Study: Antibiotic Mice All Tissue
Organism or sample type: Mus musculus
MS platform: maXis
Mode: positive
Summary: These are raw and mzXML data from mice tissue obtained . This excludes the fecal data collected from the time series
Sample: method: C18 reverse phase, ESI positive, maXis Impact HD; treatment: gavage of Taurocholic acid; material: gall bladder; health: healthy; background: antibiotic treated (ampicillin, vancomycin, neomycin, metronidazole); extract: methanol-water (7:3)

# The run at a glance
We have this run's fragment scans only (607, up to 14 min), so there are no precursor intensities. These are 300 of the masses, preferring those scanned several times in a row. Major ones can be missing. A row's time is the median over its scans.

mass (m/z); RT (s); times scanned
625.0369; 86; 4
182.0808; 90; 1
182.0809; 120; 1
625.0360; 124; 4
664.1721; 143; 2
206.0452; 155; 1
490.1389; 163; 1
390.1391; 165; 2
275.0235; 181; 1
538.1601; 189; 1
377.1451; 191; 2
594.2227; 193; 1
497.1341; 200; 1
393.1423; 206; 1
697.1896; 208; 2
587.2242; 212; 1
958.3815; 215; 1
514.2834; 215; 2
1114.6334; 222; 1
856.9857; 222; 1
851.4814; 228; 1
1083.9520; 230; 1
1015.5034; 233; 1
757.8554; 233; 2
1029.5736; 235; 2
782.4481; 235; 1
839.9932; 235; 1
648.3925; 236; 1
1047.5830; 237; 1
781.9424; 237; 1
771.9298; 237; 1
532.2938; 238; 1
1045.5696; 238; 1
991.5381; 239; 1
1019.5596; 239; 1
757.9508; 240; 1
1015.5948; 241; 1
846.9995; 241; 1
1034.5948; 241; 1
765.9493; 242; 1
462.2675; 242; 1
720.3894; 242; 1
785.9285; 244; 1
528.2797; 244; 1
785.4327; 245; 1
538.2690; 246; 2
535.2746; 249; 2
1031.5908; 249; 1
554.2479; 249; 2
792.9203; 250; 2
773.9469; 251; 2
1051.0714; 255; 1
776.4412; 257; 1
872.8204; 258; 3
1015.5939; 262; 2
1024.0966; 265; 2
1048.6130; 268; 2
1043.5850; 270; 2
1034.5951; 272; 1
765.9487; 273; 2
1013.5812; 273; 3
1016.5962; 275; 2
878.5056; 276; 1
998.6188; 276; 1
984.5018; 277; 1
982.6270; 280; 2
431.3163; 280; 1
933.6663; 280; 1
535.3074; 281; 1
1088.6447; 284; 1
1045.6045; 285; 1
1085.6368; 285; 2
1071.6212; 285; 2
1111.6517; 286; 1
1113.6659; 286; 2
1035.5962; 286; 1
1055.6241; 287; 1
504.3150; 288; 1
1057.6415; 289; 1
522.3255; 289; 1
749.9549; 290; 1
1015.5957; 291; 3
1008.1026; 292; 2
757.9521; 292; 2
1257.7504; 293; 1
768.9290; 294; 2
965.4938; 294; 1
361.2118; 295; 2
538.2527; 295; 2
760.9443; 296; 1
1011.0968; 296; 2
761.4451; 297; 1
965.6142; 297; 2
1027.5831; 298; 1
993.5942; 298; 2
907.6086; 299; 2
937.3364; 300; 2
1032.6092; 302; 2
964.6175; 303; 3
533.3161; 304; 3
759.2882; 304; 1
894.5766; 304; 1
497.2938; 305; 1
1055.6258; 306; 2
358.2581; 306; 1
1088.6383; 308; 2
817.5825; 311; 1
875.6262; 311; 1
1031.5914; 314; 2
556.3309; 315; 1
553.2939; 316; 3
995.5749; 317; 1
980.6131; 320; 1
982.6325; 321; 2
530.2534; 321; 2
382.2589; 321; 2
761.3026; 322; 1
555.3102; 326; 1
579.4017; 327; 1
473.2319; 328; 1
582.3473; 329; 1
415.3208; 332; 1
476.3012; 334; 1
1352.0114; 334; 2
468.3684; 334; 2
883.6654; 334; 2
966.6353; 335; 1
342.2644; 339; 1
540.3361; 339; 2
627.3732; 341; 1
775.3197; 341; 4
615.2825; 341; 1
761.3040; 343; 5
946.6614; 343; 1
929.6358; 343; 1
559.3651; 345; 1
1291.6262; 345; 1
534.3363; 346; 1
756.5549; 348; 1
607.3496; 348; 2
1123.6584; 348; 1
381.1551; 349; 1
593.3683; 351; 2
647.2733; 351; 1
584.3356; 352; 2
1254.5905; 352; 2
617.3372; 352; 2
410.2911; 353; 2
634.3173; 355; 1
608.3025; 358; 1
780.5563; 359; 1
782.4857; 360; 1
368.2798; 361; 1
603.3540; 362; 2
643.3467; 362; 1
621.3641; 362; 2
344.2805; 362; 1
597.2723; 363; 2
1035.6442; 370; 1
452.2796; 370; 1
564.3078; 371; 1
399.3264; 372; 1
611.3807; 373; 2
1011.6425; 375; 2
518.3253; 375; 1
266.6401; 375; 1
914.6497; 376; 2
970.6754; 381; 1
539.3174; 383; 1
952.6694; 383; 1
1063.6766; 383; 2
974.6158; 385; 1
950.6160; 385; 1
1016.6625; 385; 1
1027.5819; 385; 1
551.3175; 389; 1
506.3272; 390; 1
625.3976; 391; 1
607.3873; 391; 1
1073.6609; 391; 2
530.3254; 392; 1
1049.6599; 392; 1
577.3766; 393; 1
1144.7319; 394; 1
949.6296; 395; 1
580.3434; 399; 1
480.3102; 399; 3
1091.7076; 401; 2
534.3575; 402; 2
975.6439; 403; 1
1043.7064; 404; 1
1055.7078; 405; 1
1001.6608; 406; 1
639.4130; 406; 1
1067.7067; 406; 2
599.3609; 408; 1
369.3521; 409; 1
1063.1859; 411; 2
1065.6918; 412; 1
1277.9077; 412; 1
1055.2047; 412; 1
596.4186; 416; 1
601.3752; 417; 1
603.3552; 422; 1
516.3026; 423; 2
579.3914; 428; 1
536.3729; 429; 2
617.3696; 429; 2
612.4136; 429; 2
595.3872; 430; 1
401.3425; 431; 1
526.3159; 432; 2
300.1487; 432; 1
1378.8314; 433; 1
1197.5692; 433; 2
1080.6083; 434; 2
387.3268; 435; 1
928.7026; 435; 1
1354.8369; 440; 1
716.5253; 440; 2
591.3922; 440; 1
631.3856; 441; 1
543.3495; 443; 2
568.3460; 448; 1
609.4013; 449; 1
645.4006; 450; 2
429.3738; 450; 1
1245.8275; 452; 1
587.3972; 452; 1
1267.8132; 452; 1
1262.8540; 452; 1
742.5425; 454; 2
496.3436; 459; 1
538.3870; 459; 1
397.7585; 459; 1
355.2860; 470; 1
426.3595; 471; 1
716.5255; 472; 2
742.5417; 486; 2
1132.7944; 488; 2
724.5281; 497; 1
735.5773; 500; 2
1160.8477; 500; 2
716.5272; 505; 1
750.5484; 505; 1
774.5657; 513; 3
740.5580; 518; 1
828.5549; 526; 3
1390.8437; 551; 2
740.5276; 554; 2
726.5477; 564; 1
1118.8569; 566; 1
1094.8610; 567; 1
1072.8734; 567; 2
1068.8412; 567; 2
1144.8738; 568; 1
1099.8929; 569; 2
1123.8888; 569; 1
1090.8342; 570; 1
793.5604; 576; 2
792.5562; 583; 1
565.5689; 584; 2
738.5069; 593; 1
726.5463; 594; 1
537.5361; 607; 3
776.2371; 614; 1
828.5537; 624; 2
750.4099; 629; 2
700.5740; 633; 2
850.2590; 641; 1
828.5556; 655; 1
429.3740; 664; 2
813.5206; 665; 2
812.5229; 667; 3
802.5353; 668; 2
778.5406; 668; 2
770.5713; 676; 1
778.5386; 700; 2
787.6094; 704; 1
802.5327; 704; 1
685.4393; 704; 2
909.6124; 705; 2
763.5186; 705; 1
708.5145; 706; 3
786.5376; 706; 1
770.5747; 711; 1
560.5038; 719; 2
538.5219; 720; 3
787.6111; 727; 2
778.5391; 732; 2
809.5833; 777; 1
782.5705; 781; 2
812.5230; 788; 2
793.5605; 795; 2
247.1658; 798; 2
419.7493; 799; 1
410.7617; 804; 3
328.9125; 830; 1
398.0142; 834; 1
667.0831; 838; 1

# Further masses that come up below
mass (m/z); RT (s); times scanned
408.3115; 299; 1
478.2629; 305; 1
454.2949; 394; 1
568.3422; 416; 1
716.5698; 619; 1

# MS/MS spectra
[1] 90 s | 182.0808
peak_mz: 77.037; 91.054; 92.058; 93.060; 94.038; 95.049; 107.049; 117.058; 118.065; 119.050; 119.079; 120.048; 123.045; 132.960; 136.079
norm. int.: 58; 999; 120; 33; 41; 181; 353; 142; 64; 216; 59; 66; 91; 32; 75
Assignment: Formula C9H11NO3, ion [M+H]+. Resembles Tyrosine (NC(Cc1ccc(O)cc1)C(=O)O) but not peak for peak; possibly an isomer.
Annotated peaks:
  77.037 C6H5+ (C3H7NO3 lost)
  91.054 C7H7+ (C2H5NO3 lost)
  95.049 C6H7O+ (C3H5NO2 lost)
  107.049 C7H7O+ (C2H5NO2 lost)
  117.058 C8H7N+•
  118.065 C8H8N+ (CH2O2 + H2O lost)
  123.045 C7H7O2+ (C2H5NO lost)

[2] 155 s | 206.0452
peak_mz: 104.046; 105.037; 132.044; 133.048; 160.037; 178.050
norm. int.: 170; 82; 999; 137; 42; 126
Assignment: [M+H]+, C10H7NO4, c1(C(=O)O)cc(O)c2cccc(O)c2n1, xanthurenic acid [level 2].
Annotated peaks:
  132.044 C8H6NO+ (C2H2O3 lost)
  178.050 C9H8NO3+ (CO lost)

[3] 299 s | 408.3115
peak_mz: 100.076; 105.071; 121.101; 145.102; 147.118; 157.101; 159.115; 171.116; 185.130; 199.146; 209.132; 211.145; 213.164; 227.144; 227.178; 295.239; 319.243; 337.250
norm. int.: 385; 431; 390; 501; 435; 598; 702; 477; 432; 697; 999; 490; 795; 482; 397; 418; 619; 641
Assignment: [M+H]+ of C24H41NO4; best candidate, uncertain: CC(CCC(N)=O)C1CCC2C3C(O)CC4CC(O)CCC4(C)C3CC(O)C12C.
Candidates for C24H41NO4 [M+H]+, with the chance of each:
  CC(CCC(N)=O)C1CCC2C3C(O)CC4CC(O)CCC4(C)C3CC(O)C12C: 0.67
  CC(CCC(=O)O)C1CCC2C3C(O)CC4CC(N)CCC4(C)C3CC(O)C12C: 0.03
  other: 0.30
Annotated peaks:
  100.076 C5H10NO+
  121.101 C9H13+
  145.102 C11H13+
  157.101 C12H13+
  171.116 C13H15+
  209.132 C16H17+
  213.164 C16H21+
  295.239 C22H31+
  319.243 C24H31+
  337.250 C24H33O+

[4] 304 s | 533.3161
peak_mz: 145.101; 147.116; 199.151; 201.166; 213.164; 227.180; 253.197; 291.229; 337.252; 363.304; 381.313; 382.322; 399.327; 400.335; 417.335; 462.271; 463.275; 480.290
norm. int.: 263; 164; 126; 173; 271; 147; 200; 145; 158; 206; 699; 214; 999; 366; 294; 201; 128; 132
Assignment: [M+H]+ of C27H48O8S; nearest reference CC(CCCC(C)(O)COS(=O)(=O)O)C1CCC2C3C(O)CC4CC(O)CCC4(C)C3CC(O)C12C, or a close isomer.
Annotated peaks:
  145.101 C11H13+
  147.116 C11H15+
  199.151 C12H23S+
  201.166 C12H25S+
  213.164 C16H21+
  227.180 C17H23+
  253.197 C16H29S+
  291.229 C19H31O2+
  399.327 C24H47O2S+ (C3H2O6 lost)
  480.290 C27H44O5S+•

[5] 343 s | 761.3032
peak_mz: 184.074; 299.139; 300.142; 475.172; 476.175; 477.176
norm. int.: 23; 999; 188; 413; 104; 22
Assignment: [M+H]+ of C39H44N4O12; a weak lead is Bilirubin glucuronide, C=CC1=C(C)C(=Cc2[nH]c(Cc3[nH]c(C=C4NC(=O)C(C)=C4C=C)c(C)c3CCC(=O)O)c(CCC(=O)OC3OC(C(=O)O)C(O)C(O)C3O)c2C)NC1=O or something close to it.
Candidates for C39H44N4O12 [M+H]+, with the chance of each:
  Bilirubin glucuronide, C=CC1=C(C)C(=Cc2[nH]c(Cc3[nH]c(C=C4NC(=O)C(C)=C4C=C)c(C)c3CCC(=O)O)c(CCC(=O)OC3OC(C(=O)O)C(O)C(O)C3O)c2C)NC1=O: 0.23
  mono(glucosyluronic acid)bilirubin, C=CC1=C(C)C(=Cc2[nH]c(Cc3[nH]c(C=C4NC(=O)C(C)=C4C=C)c(C)c3CCC(=O)OC3OC(C(=O)O)C(O)C(O)C3O)c(CCC(=O)O)c2C)NC1=O: 0.21
  C=CC1=C(C)C(=Cc2[nH]c(Cc3[nH]c(C=C4NC(=O)C(C)=C4C=C)c(C)c3CCC(=O)O)c(CCC(=O)OC3C(O)C(O)OC(C(=O)O)C3O)c2C)NC1=O: 0.03
  C=CC1=C(C)C(=Cc2[nH]c(Cc3[nH]c(C=C4NC(=O)C(C)=C4C=C)c(C)c3CCC(=O)O)c(CCC(=O)OC3C(O)OC(C(=O)O)C(O)C3O)c2C)NC1=O: 0.03
  other: 0.50
Annotated peaks:
  299.139 C17H19N2O3+

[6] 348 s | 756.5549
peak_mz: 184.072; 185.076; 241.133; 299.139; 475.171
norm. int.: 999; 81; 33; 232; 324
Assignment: phosphatidylcholine; PC 34:3; C42H78NO8P; [M+H]+.
Annotated peaks:
  184.072 C5H15NO4P+
  299.139 C15H24O4P+

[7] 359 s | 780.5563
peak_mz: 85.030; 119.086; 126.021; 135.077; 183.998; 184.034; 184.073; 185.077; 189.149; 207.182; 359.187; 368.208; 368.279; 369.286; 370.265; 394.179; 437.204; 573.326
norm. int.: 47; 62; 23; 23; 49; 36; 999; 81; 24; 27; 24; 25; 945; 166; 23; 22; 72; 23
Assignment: Lipid: PC 36:5 (C44H78NO8P, [M+H]+).
Annotated peaks:
  119.086 C9H11+
  184.073 C5H15NO4P+
  368.279 C21H38NO4+

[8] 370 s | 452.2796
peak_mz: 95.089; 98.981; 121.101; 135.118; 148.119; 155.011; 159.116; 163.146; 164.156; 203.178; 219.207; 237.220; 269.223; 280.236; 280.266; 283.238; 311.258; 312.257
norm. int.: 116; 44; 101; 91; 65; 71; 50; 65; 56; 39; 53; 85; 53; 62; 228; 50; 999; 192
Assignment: Lipid: LPE 16:1 (C21H42NO7P, [M+H]+).
Annotated peaks:
  121.101 C9H13+
  155.011 C3H8O5P+
  159.116 C12H15+
  237.220 C16H29O+
  311.258 C19H35O3+ (C2H8NO4P lost)

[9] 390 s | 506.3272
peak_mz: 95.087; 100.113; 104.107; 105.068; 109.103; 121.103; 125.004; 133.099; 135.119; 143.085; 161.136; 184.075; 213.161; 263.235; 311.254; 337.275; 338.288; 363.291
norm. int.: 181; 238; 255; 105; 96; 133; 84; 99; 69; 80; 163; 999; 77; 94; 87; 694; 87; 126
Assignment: Probably LPE 20:2, C25H48NO7P, as [M+H]+. A better scan would help confirm this.
Annotated peaks:
  100.113 C6H14N+
  104.107 C5H14NO+
  143.085 C11H11+
  184.075 C12H10NO+
  263.235 C18H31O+
  337.275 C21H37O3+ (C4H12NO4P lost)
  363.291 C23H39O3+

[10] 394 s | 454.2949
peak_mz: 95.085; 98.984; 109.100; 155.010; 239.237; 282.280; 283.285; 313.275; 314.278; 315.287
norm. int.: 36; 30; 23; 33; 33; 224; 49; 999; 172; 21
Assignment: [M+H]+ of LPE 16:0, C21H44NO7P (rule-based lipid annotation).
Annotated peaks:
  282.280 C18H36NO+ (C3H9O6P lost)
  313.275 C19H37O3+ (C2H8NO4P lost)

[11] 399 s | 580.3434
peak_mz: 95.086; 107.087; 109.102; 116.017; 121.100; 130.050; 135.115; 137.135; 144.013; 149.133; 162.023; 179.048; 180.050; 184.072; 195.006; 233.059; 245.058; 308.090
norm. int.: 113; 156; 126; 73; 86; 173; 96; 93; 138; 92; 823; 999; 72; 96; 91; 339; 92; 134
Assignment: [M+H]+ of C30H49N3O6S; a weak lead is CC(C)=CCCC(C)=CCCC(C)=CCCC(C)=CCSCC(NC(=O)CCC(N)C(=O)O)C(=O)NCC(=O)O or something close to it.
Annotated peaks:
  95.086 C7H11+
  107.087 C8H11+
  116.017 C4H6NOS+
  121.100 C9H13+
  130.050 C5H8NO3+
  135.115 C10H15+
  149.133 C11H17+
  162.023 C5H8NO3S+

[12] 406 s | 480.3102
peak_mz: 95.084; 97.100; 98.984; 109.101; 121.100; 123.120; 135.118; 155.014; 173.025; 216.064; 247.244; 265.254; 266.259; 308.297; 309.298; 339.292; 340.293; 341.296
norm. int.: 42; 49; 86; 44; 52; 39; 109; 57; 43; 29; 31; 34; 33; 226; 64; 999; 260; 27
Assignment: Fragments are those of a lysophosphatidylethanolamine. Mass fits LPE 18:1, C23H46NO7P, as [M+H]+.
Annotated peaks:
  95.084 C7H11+
  97.100 C7H13+
  98.984 H4O4P+
  109.101 C8H13+
  121.100 C9H13+
  135.118 C10H15+

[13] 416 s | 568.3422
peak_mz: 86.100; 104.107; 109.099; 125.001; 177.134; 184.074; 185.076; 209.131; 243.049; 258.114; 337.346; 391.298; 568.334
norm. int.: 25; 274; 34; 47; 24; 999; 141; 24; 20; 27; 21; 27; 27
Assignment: Lipid: LPC 22:6 (C30H50NO7P, [M+H]+). The chain is known only by its carbons and double bonds.
Annotated peaks:
  104.107 C5H14NO+
  568.334 precursor

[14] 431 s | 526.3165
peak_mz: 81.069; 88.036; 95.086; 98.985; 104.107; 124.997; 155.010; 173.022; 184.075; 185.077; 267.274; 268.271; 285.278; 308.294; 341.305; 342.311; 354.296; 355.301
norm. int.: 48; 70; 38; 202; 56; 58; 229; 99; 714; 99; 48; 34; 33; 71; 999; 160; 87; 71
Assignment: Tentatively the lipid LPS 18:0 (C24H48NO9P, [M+H]+).
Annotated peaks:
  81.069 C6H9+
  98.985 H4O4P+
  104.107 C5H14NO+
  155.010 C3H8O5P+
  184.075 C12H10NO+
  308.294 C20H38NO+
  341.305 C21H41O3+ (C3H8NO6P lost)

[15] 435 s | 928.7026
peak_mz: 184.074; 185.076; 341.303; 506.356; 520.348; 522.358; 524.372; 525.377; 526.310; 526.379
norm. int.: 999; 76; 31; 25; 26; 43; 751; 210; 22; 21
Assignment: Probably PS 46:2, C52H98NO10P, as [M+H]+.
Annotated peaks:
  522.358 C26H53NO7P+
  524.372 C26H55NO7P+

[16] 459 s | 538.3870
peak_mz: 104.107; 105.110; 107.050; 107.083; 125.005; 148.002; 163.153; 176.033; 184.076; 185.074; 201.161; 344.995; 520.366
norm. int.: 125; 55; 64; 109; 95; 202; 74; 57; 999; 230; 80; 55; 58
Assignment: Probably LPC 19:0, C27H56NO7P, as [M+H]+. A better scan would help confirm this.
Annotated peaks:
  104.107 C5H14NO+
  184.076 C12H10NO+

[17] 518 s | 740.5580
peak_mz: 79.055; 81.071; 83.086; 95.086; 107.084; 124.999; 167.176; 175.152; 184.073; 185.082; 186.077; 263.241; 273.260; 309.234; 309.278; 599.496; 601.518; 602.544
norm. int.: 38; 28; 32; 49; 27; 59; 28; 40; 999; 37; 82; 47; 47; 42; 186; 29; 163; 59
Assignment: ether phosphatidylcholine; PC O-34:4; C42H78NO7P; [M+H]+.
Annotated peaks:
  95.086 C7H11+
  124.999 C2H6O4P+
  184.073 C5H15NO4P+
  309.278 C20H37O2+
  601.518 C39H69O4+ (C3H10NO3P lost)

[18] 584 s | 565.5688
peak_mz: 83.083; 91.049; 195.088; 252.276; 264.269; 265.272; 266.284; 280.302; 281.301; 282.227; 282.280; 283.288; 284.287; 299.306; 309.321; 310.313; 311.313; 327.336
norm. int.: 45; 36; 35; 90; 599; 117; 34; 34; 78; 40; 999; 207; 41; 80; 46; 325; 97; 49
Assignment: [M+H]+ of C36H72N2O2; a weak lead is N-[2-(hexadecanoylamino)ethyl]octadecanamide, CCCCCCCCCCCCCCCCCC(=O)NCCNC(=O)CCCCCCCCCCCCCCC or something close to it.
Annotated peaks:
  264.269 C18H34N+
  282.280 C18H36NO+
  299.306 C18H39N2O+
  327.336 C20H43N2O+

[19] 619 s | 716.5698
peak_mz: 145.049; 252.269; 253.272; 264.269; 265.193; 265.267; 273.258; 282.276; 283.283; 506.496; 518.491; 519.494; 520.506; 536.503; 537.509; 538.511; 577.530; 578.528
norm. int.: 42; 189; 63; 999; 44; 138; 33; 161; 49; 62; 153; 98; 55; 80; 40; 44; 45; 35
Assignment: Tentatively the lipid HexCer 34:1;O3 (C40H77NO9, [M+H]+).
Annotated peaks:
  145.049 C6H9O4+
  252.269 C17H34N+
  264.269 C18H34N+
  265.193 C20H25+
  282.276 C18H36NO+
  518.491 C34H64NO2+ (C6H14O7 lost)
  519.494 C38H63+
  520.506 C34H66NO2+ (C6H12O7 lost)
  536.503 C34H66NO3+ (C6H12O6 lost)

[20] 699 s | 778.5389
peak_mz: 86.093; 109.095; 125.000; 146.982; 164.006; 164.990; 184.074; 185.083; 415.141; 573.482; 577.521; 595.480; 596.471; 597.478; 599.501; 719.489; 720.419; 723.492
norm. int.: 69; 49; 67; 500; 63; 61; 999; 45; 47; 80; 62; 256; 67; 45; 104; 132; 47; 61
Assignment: [M+H]+ of PC 36:6, C44H76NO8P.
Annotated peaks:
  125.000 C2H6O4P+
  599.501 C39H67O4+ (C5H10NO4P lost)
  719.489 C41H70NO7P+•
  723.492 C41H72O8P+ (C3H5N lost)

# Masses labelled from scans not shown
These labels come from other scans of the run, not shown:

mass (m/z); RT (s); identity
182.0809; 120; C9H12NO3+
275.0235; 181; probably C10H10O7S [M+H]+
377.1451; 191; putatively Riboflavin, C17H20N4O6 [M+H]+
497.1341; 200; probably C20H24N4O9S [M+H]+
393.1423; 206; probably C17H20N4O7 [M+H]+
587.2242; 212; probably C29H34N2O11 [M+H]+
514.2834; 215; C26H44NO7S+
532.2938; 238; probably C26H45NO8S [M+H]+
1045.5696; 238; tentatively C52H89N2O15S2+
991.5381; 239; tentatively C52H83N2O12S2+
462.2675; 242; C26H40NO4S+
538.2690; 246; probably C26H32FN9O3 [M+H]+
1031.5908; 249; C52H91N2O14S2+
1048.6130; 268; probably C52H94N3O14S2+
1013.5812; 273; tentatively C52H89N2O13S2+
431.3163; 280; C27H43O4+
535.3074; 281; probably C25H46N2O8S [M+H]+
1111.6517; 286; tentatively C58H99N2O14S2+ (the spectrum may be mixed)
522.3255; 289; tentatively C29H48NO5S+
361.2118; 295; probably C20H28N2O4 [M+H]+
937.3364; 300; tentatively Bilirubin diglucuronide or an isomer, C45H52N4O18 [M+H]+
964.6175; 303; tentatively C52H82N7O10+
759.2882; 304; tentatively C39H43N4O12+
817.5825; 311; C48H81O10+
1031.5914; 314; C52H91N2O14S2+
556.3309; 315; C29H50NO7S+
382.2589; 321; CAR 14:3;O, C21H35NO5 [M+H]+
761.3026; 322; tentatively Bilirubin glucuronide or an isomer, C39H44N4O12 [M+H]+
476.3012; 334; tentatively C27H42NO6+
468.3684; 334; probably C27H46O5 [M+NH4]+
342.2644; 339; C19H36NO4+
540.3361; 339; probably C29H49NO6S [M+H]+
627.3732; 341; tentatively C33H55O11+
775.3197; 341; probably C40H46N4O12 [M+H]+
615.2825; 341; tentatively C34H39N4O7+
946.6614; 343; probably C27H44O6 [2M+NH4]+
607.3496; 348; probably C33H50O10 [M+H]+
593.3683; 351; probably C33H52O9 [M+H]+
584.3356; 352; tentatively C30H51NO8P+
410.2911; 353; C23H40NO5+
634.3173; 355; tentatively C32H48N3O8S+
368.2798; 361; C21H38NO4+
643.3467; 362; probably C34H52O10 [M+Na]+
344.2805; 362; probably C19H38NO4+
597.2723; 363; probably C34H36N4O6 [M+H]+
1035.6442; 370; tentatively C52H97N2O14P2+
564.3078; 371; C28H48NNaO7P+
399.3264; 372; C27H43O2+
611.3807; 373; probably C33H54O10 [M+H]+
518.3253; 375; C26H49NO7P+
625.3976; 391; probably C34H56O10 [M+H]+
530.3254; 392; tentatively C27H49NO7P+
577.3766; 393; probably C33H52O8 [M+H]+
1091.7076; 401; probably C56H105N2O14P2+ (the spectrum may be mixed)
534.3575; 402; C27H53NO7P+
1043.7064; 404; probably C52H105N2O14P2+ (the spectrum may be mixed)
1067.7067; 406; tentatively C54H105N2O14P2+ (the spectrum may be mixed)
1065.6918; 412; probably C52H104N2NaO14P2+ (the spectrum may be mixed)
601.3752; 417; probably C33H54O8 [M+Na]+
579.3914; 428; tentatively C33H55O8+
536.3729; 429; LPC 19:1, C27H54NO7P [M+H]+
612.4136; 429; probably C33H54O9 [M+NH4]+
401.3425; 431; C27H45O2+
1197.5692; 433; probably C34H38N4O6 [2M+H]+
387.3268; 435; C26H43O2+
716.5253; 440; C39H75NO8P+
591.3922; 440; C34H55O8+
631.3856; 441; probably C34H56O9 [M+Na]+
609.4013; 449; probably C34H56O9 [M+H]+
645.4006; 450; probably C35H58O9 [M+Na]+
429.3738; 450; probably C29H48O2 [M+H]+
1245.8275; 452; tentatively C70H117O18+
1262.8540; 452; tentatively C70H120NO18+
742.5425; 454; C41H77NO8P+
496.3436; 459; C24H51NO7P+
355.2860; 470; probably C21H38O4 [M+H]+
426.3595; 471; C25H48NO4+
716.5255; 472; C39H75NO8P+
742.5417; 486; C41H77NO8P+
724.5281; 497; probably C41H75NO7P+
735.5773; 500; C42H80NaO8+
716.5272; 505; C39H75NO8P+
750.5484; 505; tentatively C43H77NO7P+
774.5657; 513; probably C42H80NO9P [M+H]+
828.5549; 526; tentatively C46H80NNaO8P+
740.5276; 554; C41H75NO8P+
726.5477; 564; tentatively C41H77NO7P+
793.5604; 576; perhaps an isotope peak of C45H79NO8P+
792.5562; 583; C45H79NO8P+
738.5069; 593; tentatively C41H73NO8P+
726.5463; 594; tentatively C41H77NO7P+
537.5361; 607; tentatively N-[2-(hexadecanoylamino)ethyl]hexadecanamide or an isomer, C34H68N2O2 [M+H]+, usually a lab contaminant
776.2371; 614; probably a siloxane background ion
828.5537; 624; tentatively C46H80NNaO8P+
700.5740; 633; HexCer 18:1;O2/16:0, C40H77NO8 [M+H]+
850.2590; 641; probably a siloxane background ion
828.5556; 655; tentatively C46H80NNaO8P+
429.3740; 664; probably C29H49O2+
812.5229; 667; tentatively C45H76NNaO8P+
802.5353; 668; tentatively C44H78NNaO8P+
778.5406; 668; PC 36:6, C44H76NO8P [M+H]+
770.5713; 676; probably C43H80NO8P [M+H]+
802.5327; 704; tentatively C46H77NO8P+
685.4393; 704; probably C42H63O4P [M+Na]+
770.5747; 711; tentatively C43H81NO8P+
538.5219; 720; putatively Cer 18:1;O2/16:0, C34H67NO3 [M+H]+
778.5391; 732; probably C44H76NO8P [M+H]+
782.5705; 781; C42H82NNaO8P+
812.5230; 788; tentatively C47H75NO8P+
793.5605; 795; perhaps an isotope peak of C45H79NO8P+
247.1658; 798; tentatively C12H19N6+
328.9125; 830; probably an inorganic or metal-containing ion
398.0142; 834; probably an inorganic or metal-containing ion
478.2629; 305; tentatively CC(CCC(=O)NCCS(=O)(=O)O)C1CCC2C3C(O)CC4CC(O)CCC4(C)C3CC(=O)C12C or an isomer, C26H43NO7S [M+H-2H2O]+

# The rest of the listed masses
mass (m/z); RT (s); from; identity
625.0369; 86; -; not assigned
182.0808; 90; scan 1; tentatively Tyrosine or an isomer, C9H11NO3 [M+H]+
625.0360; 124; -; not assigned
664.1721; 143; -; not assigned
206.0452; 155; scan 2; putatively xanthurenic acid, C10H7NO4 [M+H]+
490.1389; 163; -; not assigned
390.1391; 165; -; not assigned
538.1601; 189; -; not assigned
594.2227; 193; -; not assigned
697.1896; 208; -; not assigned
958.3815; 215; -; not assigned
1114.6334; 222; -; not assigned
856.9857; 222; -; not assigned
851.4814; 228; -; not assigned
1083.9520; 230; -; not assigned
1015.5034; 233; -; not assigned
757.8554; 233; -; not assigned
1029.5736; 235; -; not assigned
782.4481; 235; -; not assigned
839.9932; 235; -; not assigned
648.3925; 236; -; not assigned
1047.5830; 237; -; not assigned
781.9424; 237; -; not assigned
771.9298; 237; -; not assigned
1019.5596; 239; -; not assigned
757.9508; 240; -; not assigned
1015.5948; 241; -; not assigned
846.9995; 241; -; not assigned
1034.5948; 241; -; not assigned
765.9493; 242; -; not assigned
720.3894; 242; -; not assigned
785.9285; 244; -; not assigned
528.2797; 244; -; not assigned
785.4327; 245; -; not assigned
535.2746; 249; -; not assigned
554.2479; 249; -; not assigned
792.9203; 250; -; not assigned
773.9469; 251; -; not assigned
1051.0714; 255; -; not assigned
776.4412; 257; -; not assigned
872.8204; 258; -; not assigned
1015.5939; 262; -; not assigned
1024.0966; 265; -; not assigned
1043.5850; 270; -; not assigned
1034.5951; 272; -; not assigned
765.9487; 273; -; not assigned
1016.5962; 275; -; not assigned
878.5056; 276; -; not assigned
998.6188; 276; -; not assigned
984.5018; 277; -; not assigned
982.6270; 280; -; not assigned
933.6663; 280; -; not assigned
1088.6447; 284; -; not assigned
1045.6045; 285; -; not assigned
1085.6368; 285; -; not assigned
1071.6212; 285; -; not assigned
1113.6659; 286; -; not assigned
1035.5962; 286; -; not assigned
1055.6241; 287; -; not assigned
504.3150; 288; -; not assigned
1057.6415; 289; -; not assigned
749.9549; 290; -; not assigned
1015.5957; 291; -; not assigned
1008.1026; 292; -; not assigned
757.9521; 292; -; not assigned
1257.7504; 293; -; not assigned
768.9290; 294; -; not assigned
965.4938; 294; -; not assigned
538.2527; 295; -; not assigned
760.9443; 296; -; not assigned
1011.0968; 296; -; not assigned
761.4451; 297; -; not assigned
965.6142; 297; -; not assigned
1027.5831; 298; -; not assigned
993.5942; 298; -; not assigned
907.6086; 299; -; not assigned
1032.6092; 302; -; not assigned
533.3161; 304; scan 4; tentatively CC(CCCC(C)(O)COS(=O)(=O)O)C1CCC2C3C(O)CC4CC(O)CCC4(C)C3CC(O)C12C or an isomer, C27H48O8S [M+H]+
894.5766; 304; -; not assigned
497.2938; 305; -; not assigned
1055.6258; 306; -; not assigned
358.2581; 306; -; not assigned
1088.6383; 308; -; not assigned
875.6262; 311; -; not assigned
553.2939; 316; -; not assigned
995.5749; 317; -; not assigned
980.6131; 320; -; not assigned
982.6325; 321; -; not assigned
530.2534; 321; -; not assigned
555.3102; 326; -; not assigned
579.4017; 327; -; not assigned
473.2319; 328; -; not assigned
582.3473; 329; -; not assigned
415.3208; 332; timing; probably [M+H-2H2O]+ of the molecule that gives 468.3684 (C27H46O5)
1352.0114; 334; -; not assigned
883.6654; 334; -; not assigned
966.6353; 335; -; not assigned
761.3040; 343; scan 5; tentatively Bilirubin glucuronide or an isomer, C39H44N4O12 [M+H]+
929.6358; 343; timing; probably [2M+H]+ of the molecule that gives 946.6614 (C27H44O6)
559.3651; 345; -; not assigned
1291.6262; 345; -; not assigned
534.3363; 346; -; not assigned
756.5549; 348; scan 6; PC 34:3, C42H78NO8P [M+H]+
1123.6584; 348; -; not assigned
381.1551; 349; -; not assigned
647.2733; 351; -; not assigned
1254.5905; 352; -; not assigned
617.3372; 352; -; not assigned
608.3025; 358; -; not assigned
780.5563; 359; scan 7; PC 36:5, C44H78NO8P [M+H]+
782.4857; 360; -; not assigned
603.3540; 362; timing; probably [M+H-H2O]+ of the molecule that gives 643.3467 (C34H52O10)
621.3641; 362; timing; probably [M+H]+ of the molecule that gives 643.3467 (C34H52O10)
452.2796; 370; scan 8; LPE 16:1, C21H42NO7P [M+H]+
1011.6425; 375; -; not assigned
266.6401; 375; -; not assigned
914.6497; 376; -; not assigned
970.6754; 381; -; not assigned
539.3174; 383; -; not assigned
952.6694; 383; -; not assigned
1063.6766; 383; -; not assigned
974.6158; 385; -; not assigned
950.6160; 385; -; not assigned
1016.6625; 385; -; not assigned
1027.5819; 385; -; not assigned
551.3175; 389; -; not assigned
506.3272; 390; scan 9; likely LPE 20:2, C25H48NO7P [M+H]+
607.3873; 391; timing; probably [M+H-H2O]+ of the molecule that gives 625.3976 (C34H56O10)
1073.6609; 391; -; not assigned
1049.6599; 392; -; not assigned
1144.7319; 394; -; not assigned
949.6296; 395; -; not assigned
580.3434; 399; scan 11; tentatively CC(C)=CCCC(C)=CCCC(C)=CCCC(C)=CCSCC(NC(=O)CCC(N)C(=O)O)C(=O)NCC(=O)O or an isomer, C30H49N3O6S [M+H]+
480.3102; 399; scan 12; LPE 18:1, C23H46NO7P [M+H]+
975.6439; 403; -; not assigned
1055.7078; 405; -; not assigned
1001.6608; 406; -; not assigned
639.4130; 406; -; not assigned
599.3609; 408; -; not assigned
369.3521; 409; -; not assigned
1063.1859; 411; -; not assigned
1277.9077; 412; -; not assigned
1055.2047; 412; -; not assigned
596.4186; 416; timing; probably [M+NH4]+ of the molecule that gives 601.3752 (C33H54O8)
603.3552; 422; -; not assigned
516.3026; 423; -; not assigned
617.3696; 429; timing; probably [M+Na]+ of the molecule that gives 612.4136 (C33H54O9)
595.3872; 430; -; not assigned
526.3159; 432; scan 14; tentatively LPS 18:0, C24H48NO9P [M+H]+
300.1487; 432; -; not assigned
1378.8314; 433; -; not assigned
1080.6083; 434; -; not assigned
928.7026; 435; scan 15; likely PS 46:2, C52H98NO10P [M+H]+
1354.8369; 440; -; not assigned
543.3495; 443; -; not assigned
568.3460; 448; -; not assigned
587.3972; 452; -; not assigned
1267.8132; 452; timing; probably [2M+Na]+ of the molecule that gives 645.4006 (C35H58O9)
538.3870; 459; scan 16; likely LPC 19:0, C27H56NO7P [M+H]+, often an added standard
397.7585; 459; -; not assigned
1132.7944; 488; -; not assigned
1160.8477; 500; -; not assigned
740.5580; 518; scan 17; PC O-34:4, C42H78NO7P [M+H]+
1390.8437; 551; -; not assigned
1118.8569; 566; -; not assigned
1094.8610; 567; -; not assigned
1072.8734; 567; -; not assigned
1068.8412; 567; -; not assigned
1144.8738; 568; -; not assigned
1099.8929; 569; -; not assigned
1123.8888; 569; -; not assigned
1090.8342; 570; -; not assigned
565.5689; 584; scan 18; tentatively N-[2-(hexadecanoylamino)ethyl]octadecanamide or an isomer, C36H72N2O2 [M+H]+, usually a lab contaminant
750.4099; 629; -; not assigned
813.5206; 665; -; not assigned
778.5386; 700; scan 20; PC 36:6, C44H76NO8P [M+H]+
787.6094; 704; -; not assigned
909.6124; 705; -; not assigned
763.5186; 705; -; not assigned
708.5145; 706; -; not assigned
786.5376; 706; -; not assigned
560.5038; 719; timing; probably [M+Na]+ of the molecule that gives 538.5219 (putatively Cer 18:1;O2/16:0)
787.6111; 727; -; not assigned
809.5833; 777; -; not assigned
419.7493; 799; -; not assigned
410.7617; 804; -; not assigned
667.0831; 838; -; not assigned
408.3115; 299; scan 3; tentatively CC(CCC(N)=O)C1CCC2C3C(O)CC4CC(O)CCC4(C)C3CC(O)C12C, C24H41NO4 [M+H]+
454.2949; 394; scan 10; LPE 16:0, C21H44NO7P [M+H]+
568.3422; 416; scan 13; LPC 22:6, C30H50NO7P [M+H]+
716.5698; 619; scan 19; tentatively HexCer 34:1;O3, C40H77NO9 [M+H]+

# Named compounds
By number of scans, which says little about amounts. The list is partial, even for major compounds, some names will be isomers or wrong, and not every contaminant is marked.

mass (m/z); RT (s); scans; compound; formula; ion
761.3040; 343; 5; tentatively Bilirubin glucuronide or an isomer; C39H44N4O12; [M+H]+
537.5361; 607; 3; tentatively N-[2-(hexadecanoylamino)ethyl]hexadecanamide or an isomer, usually a lab contaminant; C34H68N2O2; [M+H]+
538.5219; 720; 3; putatively Cer 18:1;O2/16:0; C34H67NO3; [M+H]+
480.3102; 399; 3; LPE 18:1; C23H46NO7P; [M+H]+
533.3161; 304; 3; tentatively CC(CCCC(C)(O)COS(=O)(=O)O)C1CCC2C3C(O)CC4CC(O)CCC4(C)C3CC(O)C12C or an isomer; C27H48O8S; [M+H]+
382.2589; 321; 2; CAR 14:3;O; C21H35NO5; [M+H]+
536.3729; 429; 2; LPC 19:1; C27H54NO7P; [M+H]+
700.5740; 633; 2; HexCer 18:1;O2/16:0; C40H77NO8; [M+H]+
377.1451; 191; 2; putatively Riboflavin; C17H20N4O6; [M+H]+
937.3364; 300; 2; tentatively Bilirubin diglucuronide or an isomer; C45H52N4O18; [M+H]+
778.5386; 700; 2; PC 36:6; C44H76NO8P; [M+H]+
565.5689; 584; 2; tentatively N-[2-(hexadecanoylamino)ethyl]octadecanamide or an isomer, usually a lab contaminant; C36H72N2O2; [M+H]+
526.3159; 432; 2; tentatively LPS 18:0; C24H48NO9P; [M+H]+
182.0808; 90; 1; tentatively Tyrosine or an isomer; C9H11NO3; [M+H]+
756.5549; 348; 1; PC 34:3; C42H78NO8P; [M+H]+
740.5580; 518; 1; PC O-34:4; C42H78NO7P; [M+H]+
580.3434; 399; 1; tentatively CC(C)=CCCC(C)=CCCC(C)=CCCC(C)=CCSCC(NC(=O)CCC(N)C(=O)O)C(=O)NCC(=O)O or an isomer; C30H49N3O6S; [M+H]+
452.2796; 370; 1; LPE 16:1; C21H42NO7P; [M+H]+
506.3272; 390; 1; likely LPE 20:2; C25H48NO7P; [M+H]+
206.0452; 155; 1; putatively xanthurenic acid; C10H7NO4; [M+H]+
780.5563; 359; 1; PC 36:5; C44H78NO8P; [M+H]+
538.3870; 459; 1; likely LPC 19:0, often an added standard; C27H56NO7P; [M+H]+
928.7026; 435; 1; likely PS 46:2; C52H98NO10P; [M+H]+
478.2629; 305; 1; tentatively CC(CCC(=O)NCCS(=O)(=O)O)C1CCC2C3C(O)CC4CC(O)CCC4(C)C3CC(=O)C12C or an isomer; C26H43NO7S; [M+H-2H2O]+
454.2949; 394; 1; LPE 16:0; C21H44NO7P; [M+H]+
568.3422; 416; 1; LPC 22:6; C30H50NO7P; [M+H]+
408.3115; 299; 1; tentatively CC(CCC(N)=O)C1CCC2C3C(O)CC4CC(O)CCC4(C)C3CC(O)C12C; C24H41NO4; [M+H]+
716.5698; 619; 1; tentatively HexCer 34:1;O3; C40H77NO9; [M+H]+